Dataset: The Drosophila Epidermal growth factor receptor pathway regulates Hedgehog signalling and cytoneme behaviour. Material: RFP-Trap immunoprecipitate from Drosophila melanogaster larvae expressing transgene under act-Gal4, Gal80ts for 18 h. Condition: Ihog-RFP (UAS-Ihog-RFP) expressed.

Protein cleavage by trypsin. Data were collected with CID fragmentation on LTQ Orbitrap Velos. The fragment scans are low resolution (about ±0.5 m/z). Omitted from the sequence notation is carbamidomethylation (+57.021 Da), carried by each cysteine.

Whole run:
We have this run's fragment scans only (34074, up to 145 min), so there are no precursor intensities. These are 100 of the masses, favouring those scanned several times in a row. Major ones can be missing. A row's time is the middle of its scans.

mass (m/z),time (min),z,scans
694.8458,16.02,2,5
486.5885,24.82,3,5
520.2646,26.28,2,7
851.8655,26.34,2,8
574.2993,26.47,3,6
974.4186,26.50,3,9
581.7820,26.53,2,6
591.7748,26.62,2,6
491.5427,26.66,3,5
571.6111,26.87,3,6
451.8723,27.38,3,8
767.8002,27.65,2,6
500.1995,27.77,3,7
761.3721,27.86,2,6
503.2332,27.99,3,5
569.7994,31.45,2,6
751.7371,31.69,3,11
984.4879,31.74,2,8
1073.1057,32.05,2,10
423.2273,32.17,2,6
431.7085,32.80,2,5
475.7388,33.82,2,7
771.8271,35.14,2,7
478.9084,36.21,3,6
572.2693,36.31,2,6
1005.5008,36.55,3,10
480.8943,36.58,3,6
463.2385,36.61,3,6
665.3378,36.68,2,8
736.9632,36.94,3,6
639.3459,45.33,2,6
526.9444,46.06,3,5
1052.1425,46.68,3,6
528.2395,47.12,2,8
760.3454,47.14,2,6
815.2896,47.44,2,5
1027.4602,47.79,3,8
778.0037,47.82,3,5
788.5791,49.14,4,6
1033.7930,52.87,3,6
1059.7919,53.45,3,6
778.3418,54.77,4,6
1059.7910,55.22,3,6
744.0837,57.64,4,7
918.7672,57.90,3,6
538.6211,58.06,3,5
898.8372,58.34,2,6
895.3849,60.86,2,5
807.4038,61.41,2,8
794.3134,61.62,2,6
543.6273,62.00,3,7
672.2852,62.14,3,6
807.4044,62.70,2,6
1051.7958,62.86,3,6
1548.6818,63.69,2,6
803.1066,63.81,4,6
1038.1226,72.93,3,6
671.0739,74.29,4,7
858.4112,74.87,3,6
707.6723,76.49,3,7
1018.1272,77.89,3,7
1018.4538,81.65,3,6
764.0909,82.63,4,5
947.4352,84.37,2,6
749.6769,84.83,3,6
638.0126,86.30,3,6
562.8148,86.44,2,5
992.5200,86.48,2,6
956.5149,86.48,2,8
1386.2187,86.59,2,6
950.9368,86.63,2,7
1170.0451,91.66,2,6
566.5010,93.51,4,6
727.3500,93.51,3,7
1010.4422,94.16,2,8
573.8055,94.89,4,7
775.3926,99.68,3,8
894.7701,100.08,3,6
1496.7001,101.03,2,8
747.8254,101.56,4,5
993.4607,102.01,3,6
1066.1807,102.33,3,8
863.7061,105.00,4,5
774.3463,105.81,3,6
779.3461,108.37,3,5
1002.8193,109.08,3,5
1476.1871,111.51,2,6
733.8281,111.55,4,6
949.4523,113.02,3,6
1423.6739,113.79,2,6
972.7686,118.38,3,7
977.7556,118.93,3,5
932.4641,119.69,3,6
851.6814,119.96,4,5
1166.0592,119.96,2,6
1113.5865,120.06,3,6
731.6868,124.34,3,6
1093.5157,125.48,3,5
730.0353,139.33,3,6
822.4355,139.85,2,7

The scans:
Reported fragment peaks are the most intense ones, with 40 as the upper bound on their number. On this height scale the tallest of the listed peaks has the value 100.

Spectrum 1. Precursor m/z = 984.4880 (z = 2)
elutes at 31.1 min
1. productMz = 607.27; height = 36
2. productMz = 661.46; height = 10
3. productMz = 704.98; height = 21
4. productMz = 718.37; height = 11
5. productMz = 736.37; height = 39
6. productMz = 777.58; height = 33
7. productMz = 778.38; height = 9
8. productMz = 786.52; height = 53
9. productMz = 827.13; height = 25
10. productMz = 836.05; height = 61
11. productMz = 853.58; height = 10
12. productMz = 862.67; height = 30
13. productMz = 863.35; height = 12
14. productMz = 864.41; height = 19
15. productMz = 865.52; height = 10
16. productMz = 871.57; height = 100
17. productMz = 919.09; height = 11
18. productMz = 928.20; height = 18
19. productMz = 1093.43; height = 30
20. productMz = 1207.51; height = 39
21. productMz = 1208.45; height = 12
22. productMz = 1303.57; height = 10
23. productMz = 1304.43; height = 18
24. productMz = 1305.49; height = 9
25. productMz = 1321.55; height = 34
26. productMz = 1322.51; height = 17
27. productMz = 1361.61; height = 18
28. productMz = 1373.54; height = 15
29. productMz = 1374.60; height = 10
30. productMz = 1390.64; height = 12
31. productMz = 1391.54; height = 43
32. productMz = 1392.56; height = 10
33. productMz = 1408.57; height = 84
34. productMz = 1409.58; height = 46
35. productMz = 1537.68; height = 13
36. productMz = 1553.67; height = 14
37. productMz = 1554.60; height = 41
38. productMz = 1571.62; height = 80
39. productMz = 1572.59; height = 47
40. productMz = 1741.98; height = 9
ID: ILAVYSNNDNKESNTSAK (0.99)
Marked peaks: 607.27 -> y(6), 736.37 -> y(7), 864.41 -> y(8), 1093.43 -> y(10), 1207.51 -> y(11), 1321.55 -> y(12), 661.46 -> y(12)++, 1408.57 -> y(13), 704.98 -> y(13)++, 1571.62 -> y(14), 786.52 -> y(14)++, 836.05 -> y(15)++, 871.57 -> y(16)++, 928.20 -> y(17)++, 1361.61 -> b(12), 718.37 -> y(7)-H2O, 1303.57 -> y(12)-H2O, 1304.43 -> y(12)-NH3, 1390.64 -> y(13)-H2O, 1391.54 -> y(13)-NH3, 1553.67 -> y(14)-H2O, 1554.60 -> y(14)-NH3, 919.09 -> y(17)-H2O++, 865.52 -> y(8) iso1, 1208.45 -> y(11) iso1, 1305.49 -> y(12)-NH3 iso1, 1322.51 -> y(12) iso1, 1392.56 -> y(13)-NH3 iso1, 1409.58 -> y(13) iso1, 1572.59 -> y(14) iso1

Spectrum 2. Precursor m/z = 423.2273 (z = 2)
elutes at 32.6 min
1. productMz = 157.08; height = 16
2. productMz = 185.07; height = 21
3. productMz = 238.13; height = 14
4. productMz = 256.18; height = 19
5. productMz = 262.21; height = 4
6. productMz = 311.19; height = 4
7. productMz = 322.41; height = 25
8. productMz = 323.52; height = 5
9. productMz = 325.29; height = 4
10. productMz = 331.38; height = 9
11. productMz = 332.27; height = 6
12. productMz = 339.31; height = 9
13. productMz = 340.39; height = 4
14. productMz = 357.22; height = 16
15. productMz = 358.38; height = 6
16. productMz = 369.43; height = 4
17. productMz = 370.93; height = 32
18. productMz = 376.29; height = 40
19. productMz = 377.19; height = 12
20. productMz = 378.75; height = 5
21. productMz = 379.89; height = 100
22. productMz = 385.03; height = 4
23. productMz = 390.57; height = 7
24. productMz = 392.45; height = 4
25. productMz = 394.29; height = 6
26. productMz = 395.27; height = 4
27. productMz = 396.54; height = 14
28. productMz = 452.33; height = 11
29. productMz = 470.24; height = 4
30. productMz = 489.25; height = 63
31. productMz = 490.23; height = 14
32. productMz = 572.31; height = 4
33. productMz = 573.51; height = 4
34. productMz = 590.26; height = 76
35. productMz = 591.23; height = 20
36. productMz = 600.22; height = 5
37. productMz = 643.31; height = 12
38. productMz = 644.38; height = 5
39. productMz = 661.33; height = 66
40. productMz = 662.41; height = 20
ID: SPATLNSR (0.99)
Marked peaks: 262.21 -> y(2), 376.29 -> y(3), 489.25 -> y(4), 590.26 -> y(5), 661.33 -> y(6), 331.38 -> y(6)++, 379.89 -> y(7)++, 185.07 -> b(2), 256.18 -> b(3), 357.22 -> b(4), 470.24 -> b(5), 572.31 -> y(5)-H2O, 238.13 -> b(3)-H2O, 452.33 -> b(5)-H2O, 157.08 -> a(2) or y(1)-H2O, 643.31 -> y(6)-H2O or a(7), 377.19 -> y(3) iso1, 490.23 -> y(4) iso1, 591.23 -> y(5) iso1, 662.41 -> y(6) iso1

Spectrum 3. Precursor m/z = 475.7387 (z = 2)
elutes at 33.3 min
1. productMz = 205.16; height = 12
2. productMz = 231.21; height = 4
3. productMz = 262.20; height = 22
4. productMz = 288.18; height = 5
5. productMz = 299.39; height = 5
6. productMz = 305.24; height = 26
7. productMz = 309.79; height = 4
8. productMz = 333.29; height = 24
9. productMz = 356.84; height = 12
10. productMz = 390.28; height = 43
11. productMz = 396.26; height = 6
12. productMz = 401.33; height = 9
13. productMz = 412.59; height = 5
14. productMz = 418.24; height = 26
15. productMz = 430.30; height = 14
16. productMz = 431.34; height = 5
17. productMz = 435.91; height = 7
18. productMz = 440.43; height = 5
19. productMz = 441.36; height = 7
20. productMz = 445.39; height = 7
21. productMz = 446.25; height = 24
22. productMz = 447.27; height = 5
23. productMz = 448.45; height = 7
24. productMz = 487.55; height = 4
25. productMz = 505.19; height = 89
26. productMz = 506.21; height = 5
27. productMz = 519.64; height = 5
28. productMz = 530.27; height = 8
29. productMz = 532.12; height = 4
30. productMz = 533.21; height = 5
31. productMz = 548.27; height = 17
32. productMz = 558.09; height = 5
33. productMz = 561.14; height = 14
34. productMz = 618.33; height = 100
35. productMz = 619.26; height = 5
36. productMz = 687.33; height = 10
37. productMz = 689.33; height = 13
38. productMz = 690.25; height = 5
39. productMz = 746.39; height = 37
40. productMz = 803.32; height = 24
ID: FGGALDGSAR (0.99)
Marked peaks: 390.28 -> y(4), 505.19 -> y(5), 618.33 -> y(6), 689.33 -> y(7), 746.39 -> y(8), 803.32 -> y(9), 205.16 -> b(2), 262.20 -> b(3), 446.25 -> b(5), 561.14 -> b(6), 687.33 -> b(8)-H2O, 305.24 -> a(4), 418.24 -> a(5), 333.29 -> y(3) or b(4), 447.27 -> b(5) iso1, 506.21 -> y(5) iso1, 619.26 -> y(6) iso1, 690.25 -> y(7) iso1

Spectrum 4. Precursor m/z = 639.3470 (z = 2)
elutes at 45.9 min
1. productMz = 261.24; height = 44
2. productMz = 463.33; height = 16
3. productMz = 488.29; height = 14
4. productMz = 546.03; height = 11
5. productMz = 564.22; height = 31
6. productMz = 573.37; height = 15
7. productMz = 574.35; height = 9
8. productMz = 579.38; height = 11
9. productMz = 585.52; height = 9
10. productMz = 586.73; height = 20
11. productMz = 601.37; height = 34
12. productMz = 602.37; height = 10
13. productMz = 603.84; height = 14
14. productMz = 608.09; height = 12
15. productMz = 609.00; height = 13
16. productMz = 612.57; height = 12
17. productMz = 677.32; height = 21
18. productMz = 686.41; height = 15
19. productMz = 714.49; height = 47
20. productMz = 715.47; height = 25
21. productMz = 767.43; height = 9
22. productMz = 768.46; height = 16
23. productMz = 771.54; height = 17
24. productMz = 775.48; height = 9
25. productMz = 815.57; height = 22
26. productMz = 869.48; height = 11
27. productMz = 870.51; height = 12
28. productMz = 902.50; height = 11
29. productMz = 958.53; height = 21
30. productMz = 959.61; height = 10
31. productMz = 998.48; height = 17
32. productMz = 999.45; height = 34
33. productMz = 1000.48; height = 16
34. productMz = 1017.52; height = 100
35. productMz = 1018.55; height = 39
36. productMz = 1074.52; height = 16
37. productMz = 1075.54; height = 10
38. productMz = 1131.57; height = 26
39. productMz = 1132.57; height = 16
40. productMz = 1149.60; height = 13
ID: RYPALLTSDGGK (0.99)
Marked peaks: 261.24 -> y(3), 463.33 -> y(5), 564.22 -> y(6), 677.32 -> y(7), 958.53 -> y(10), 488.29 -> b(4), 601.37 -> b(5), 714.49 -> b(6), 815.57 -> b(7), 902.50 -> b(8), 1017.52 -> b(9), 1074.52 -> b(10), 1131.57 -> b(11), 999.45 -> b(9)-H2O, 573.37 -> a(5), 686.41 -> a(6), 602.37 -> b(5) iso1, 715.47 -> b(6) iso1, 959.61 -> y(10) iso1, 1018.55 -> b(9) iso1, 1075.54 -> b(10) iso1, 1132.57 -> b(11) iso1

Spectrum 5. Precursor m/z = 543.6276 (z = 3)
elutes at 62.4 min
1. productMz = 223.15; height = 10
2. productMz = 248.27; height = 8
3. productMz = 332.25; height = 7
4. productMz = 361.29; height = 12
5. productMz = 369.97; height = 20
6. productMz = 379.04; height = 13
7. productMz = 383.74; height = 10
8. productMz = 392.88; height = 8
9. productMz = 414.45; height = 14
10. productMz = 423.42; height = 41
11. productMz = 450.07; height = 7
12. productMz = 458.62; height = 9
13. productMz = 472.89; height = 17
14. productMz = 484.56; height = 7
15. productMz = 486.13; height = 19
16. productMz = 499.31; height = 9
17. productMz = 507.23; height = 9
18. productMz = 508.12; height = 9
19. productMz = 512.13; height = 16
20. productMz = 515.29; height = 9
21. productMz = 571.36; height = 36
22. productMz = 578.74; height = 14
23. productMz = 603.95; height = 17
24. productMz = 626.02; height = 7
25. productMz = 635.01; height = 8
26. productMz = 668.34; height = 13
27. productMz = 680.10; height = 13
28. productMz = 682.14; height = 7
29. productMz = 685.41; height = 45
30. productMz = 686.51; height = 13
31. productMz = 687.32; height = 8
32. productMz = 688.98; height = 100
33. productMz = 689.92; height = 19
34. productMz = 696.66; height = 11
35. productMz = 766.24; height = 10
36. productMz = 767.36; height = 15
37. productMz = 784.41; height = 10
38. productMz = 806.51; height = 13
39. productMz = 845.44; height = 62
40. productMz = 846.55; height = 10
ID: QKELEGVCNPIITK (0.99)
Marked peaks: 248.27 -> y(2), 361.29 -> y(3), 571.36 -> y(5), 685.41 -> y(6), 845.44 -> y(7), 423.42 -> y(7)++, 499.31 -> b(4), 784.41 -> b(7), 392.88 -> b(7)++, 578.74 -> b(10)++, 635.01 -> b(11)++, 383.74 -> b(7)-H2O++, 626.02 -> b(11)-H2O++, 472.89 -> y(8)++ or b(8)++, 668.34 -> b(6)-NH3 or y(6)-NH3, 686.51 -> y(6) iso1, 846.55 -> y(7) iso1

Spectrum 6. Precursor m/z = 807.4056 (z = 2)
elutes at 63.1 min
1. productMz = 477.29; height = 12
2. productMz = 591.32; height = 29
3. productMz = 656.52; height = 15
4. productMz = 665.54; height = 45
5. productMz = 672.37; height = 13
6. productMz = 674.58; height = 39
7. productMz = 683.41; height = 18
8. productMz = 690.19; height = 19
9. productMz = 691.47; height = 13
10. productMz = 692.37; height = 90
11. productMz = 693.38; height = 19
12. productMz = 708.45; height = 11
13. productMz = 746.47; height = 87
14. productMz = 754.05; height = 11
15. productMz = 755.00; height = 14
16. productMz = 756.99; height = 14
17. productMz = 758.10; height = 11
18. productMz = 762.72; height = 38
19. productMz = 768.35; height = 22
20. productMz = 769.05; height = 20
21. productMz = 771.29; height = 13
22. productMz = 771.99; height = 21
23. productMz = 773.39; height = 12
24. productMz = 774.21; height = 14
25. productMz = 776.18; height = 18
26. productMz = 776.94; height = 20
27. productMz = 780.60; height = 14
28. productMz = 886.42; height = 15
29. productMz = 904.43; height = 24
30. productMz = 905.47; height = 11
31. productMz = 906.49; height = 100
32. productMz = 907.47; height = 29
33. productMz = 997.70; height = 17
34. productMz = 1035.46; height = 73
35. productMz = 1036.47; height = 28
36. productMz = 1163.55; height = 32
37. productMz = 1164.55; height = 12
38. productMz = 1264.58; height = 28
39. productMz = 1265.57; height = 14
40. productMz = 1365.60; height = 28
ID: TFTTQETITNATSAK (0.99)
Marked peaks: 477.29 -> y(5), 591.32 -> y(6), 692.37 -> y(7), 906.49 -> y(9), 1035.46 -> y(10), 1163.55 -> y(11), 1264.58 -> y(12), 1365.60 -> y(13), 683.41 -> y(13)++, 756.99 -> y(14)++, 690.19 -> b(6)-H2O, 904.43 -> b(8)-H2O, 693.38 -> y(7) iso1, 905.47 -> b(8)-H2O iso1, 907.47 -> y(9) iso1, 1036.47 -> y(10) iso1, 1164.55 -> y(11) iso1, 1265.57 -> y(12) iso1

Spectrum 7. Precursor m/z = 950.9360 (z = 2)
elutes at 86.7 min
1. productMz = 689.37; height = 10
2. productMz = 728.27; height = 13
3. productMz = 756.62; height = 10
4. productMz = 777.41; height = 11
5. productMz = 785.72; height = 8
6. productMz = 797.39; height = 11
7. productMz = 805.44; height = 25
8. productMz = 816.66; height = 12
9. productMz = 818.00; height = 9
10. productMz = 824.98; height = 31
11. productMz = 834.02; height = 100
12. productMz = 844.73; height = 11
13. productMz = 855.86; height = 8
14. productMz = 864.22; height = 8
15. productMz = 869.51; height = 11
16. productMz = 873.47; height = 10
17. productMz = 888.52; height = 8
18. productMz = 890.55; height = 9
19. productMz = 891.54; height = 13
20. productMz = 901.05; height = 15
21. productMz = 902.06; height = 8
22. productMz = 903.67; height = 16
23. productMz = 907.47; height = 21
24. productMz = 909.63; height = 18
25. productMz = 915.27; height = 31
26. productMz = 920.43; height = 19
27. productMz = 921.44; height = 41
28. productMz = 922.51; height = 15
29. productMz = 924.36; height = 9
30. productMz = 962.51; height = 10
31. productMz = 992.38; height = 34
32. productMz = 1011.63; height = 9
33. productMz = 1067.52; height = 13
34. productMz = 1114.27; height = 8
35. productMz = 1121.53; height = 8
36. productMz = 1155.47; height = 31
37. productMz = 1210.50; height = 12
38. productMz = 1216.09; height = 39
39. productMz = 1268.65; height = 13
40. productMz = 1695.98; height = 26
ID: FSPDGELYASGSEDGTLR (0.90)
Marked peaks: 777.41 -> y(7), 921.44 -> y(9), 992.38 -> y(10), 1155.47 -> y(11), 1268.65 -> y(12), 785.72 -> y(15)++, 834.02 -> y(16)++, 909.63 -> b(8), 1067.52 -> b(10), 824.98 -> y(16)-H2O++, 728.27 -> b(7)-H2O, 891.54 -> b(8)-H2O, 962.51 -> b(9)-H2O, 922.51 -> y(9) iso1

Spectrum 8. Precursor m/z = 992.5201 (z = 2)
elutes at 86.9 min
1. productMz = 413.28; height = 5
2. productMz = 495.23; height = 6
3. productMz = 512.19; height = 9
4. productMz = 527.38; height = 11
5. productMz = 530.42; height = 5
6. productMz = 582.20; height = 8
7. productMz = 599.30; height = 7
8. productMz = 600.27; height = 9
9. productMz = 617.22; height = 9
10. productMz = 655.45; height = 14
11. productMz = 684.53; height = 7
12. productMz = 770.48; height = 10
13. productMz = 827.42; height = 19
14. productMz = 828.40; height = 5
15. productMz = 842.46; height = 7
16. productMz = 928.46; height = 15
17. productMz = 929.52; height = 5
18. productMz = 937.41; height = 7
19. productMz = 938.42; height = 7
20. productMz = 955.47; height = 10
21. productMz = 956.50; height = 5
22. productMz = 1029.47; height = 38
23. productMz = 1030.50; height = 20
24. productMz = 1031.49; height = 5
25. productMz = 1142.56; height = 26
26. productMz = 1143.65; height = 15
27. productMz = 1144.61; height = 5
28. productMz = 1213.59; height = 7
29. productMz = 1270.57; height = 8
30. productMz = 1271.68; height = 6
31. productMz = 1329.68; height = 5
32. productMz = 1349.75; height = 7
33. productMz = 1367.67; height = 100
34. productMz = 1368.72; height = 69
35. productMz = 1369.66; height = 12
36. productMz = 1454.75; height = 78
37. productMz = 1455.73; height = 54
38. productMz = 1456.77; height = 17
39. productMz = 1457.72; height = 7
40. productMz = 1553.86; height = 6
ID: NSQTVSPGAITTGN[Deamidated]GAPIGIK (0.98)
Marked peaks: 527.38 -> y(5), 655.45 -> y(7), 770.48 -> y(8), 827.42 -> y(9), 928.46 -> y(10), 1029.47 -> y(11), 1142.56 -> y(12), 1213.59 -> y(13), 1270.57 -> y(14), 1367.67 -> y(15), 684.53 -> y(15)++, 1454.75 -> y(16), 1553.86 -> y(17), 530.42 -> b(5), 617.22 -> b(6), 842.46 -> b(9), 955.47 -> b(10), 1329.68 -> b(14), 1349.75 -> y(15)-H2O, 512.19 -> b(5)-H2O, 599.30 -> b(6)-H2O, 600.27 -> b(6)-NH3, 937.41 -> b(10)-H2O, 828.40 -> y(9) iso1, 929.52 -> y(10) iso1, 956.50 -> b(10) iso1, 1030.50 -> y(11) iso1, 1143.65 -> y(12) iso1, 1271.68 -> y(14) iso1, 1368.72 -> y(15) iso1, 1455.73 -> y(16) iso1

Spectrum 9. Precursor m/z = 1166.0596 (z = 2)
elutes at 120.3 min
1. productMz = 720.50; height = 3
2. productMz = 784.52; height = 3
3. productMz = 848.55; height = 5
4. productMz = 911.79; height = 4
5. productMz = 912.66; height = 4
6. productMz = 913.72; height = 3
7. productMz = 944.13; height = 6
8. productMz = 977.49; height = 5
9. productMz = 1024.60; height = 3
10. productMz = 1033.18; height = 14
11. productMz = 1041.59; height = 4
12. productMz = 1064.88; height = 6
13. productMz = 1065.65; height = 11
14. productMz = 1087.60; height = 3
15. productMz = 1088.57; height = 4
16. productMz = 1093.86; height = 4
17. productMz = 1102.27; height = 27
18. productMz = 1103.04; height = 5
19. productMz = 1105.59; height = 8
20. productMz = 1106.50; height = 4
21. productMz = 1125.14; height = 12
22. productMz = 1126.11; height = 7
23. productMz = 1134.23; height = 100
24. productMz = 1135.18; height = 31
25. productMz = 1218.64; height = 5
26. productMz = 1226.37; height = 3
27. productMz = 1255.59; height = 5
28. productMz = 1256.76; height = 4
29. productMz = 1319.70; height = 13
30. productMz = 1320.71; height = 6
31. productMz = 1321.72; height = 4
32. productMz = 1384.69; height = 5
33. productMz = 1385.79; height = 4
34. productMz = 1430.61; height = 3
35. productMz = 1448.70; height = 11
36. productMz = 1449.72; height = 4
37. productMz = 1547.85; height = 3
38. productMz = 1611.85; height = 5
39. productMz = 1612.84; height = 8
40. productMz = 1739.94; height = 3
ID: SDLEM[Oxidation]QYETLQEELM[Oxidation]ALKK (0.99)
Marked peaks: 848.55 -> y(7), 977.49 -> y(8), 1105.59 -> y(9), 1218.64 -> y(10), 1319.70 -> y(11), 1448.70 -> y(12), 1611.85 -> y(13), 1739.94 -> y(14), 944.13 -> y(15)++, 1612.84 -> b(13), 1087.60 -> y(9)-H2O, 1088.57 -> y(9)-NH3, 1106.50 -> y(9) iso1, 1320.71 -> y(11) iso1, 1449.72 -> y(12) iso1

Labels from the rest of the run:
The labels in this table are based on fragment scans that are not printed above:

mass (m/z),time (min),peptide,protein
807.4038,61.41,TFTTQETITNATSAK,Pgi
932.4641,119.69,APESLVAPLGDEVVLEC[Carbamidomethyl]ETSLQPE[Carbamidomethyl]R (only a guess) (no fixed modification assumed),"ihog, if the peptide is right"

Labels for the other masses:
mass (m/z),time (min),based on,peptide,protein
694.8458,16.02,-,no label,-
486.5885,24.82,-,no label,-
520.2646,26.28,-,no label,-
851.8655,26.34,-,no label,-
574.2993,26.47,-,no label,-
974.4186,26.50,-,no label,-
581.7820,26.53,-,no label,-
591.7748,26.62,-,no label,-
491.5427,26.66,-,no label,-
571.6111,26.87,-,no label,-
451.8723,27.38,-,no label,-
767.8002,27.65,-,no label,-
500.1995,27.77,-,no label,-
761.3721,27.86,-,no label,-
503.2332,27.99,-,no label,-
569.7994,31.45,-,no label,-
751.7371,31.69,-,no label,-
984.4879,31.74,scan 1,ILAVYSNNDNKESNTSAK,ihog
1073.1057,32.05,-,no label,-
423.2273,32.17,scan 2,SPATLNSR,"Trypsin (P00761) of Sus scrofa, a contaminant"
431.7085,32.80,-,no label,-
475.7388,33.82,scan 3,FGGALDGSAR,Acly
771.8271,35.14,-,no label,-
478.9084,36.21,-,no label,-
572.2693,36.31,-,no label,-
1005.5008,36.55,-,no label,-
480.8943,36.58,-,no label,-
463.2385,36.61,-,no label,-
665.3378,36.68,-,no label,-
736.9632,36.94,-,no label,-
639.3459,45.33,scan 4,RYPALLTSDGGK,apolpp
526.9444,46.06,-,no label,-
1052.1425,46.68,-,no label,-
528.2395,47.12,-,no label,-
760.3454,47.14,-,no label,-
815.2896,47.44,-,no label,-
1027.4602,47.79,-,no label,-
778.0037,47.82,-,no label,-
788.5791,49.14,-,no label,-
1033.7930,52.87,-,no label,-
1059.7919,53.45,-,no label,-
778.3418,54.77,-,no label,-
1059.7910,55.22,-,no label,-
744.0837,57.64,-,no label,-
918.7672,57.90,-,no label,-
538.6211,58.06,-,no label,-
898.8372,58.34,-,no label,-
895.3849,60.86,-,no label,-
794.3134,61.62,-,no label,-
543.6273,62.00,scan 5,QKELEGVCNPIITK,Hsc70-4
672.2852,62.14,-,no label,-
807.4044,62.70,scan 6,TFTTQETITNATSAK,Pgi
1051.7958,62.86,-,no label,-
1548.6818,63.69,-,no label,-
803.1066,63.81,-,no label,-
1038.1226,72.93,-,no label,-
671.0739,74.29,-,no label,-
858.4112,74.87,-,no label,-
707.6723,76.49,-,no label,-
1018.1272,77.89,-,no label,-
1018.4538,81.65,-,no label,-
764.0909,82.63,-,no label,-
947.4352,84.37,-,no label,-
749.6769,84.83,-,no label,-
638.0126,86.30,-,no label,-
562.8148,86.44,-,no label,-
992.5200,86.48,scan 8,NSQTVSPGAITTGN[Deamidated]GAPIGIK,Cat
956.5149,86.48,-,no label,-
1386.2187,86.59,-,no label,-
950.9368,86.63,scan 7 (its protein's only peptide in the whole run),FSPDGELYASGSEDGTLR,wmd (rests on one peptide)
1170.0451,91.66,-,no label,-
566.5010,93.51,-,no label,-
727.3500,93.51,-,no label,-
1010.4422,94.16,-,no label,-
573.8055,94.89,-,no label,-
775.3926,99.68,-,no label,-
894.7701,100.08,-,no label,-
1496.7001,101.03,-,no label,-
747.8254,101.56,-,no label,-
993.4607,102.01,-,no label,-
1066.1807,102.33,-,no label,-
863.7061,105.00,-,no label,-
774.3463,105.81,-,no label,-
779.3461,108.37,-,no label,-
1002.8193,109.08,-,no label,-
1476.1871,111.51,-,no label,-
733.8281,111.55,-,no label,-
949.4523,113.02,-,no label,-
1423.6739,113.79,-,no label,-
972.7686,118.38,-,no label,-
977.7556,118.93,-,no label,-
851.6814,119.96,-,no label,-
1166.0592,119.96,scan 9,SDLEM[Oxidation]QYETLQEELM[Oxidation]ALKK,"KRT9 of Homo sapiens (or a close relative), a contaminant"
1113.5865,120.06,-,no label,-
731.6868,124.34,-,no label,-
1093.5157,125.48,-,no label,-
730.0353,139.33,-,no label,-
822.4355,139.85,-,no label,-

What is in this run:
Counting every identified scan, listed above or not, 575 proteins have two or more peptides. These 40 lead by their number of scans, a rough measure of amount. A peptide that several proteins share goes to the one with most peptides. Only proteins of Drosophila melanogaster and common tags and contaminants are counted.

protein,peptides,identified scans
"Interference hedgehog (ihog, Q9VM64)",92,295
"Apolipophorins (apolpp, Q9V496)",143,279
"Keratin, type II cytoskeletal 1 (KRT1, P04264, Homo sapiens), a common contaminant",58,270
"Trypsin (P00761, Sus scrofa), a common contaminant",30,225
"Keratin, type I cytoskeletal 9 (KRT9, P35527, Homo sapiens), a common contaminant",54,203
"Keratin, type I cytoskeletal 10 (KRT10, P13645, Homo sapiens), a common contaminant",50,156
"Keratin, type II cytoskeletal 2 epidermal (KRT2, P35908, Homo sapiens), a common contaminant",50,135
"Pyruvate kinase (Pyk, O62619)",37,116
"Catalase (Cat, P17336)",32,99
"Fatty acid synthase (FASN1, B7Z001)",59,86
"Tubulin beta-1 chain (betaTub56D, Q24560)",32,77
"Elongation factor 1-alpha 1 (eEF1alpha1, P08736)",30,75
"Larval serum protein 1 gamma chain (Lsp1gamma, P11997)",40,68
"Keratin, type I cytoskeletal 16 (KRT16, P08779, Homo sapiens), a common contaminant",32,68
"Heat shock 70 kDa protein cognate 4 (Hsc70-4, P11147)",28,66
"Succinate dehydrogenase [ubiquinone] flavoprotein subunit, mitochondrial (SdhA, Q94523)",22,64
"Acetyl-CoA carboxylase, isoform A (Acc, A1Z784)",45,63
"Glucose-6-phosphate isomerase (Pgi, P52029)",24,63
"Pyruvate carboxylase (Pcb, Q0E9E2)",35,61
"Inorganic pyrophosphatase (Nurf-38, O77460)",17,60
"Fat-body protein 1 (Fbp1, Q04691)",32,56
"Keratin, type II cytoskeletal 5 (KRT5, P13647, Homo sapiens), a common contaminant",28,54
"Myosin heavy chain, muscle (Mhc, P05661)",36,53
"Albumin (ALB, P02769, Bos taurus), a common contaminant",27,49
"Protein deacetylase HDAC6 (HDAC6, M9PJN5)",26,49
"GH20802p (Dmel\CG2233, Q9W3L4)",18,47
"Aspartate aminotransferase, cytoplasmic (Got1, Q8IHB4)",23,45
"Mf5 protein (Mf, Q9VFC7)",21,43
"Eukaryotic translation elongation factor 2 (eEF2, P13060)",27,42
"ATP-citrate synthase (Acly, E2QCF1)",26,41
"Keratin, type I cytoskeletal 14 (KRT14, P02533, Homo sapiens), a common contaminant",18,40
"Tubulin alpha-3 chain (alphaTub84D, P06605) (or a close relative)",16,39
"Actin-57B (Act57B, P53501)",14,39
"Clathrin heavy chain (Chc, P29742)",26,38
"L-lactate dehydrogenase (Ldh, Q95028)",16,37
"Small ribosomal subunit protein uS3 (RpS3, Q06559)",16,35
"Trifunctional enzyme subunit alpha, mitochondrial (Mtpalpha, Q9V397)",23,34
"Small ribosomal subunit protein RACK1 (Rack1, O18640)",17,34
"Probable isocitrate dehydrogenase [NAD] subunit alpha, mitochondrial (Idh3a, Q9VWH4)",16,33
"GM14349p (anon-WO0153538.36, Q9VAC1)",14,33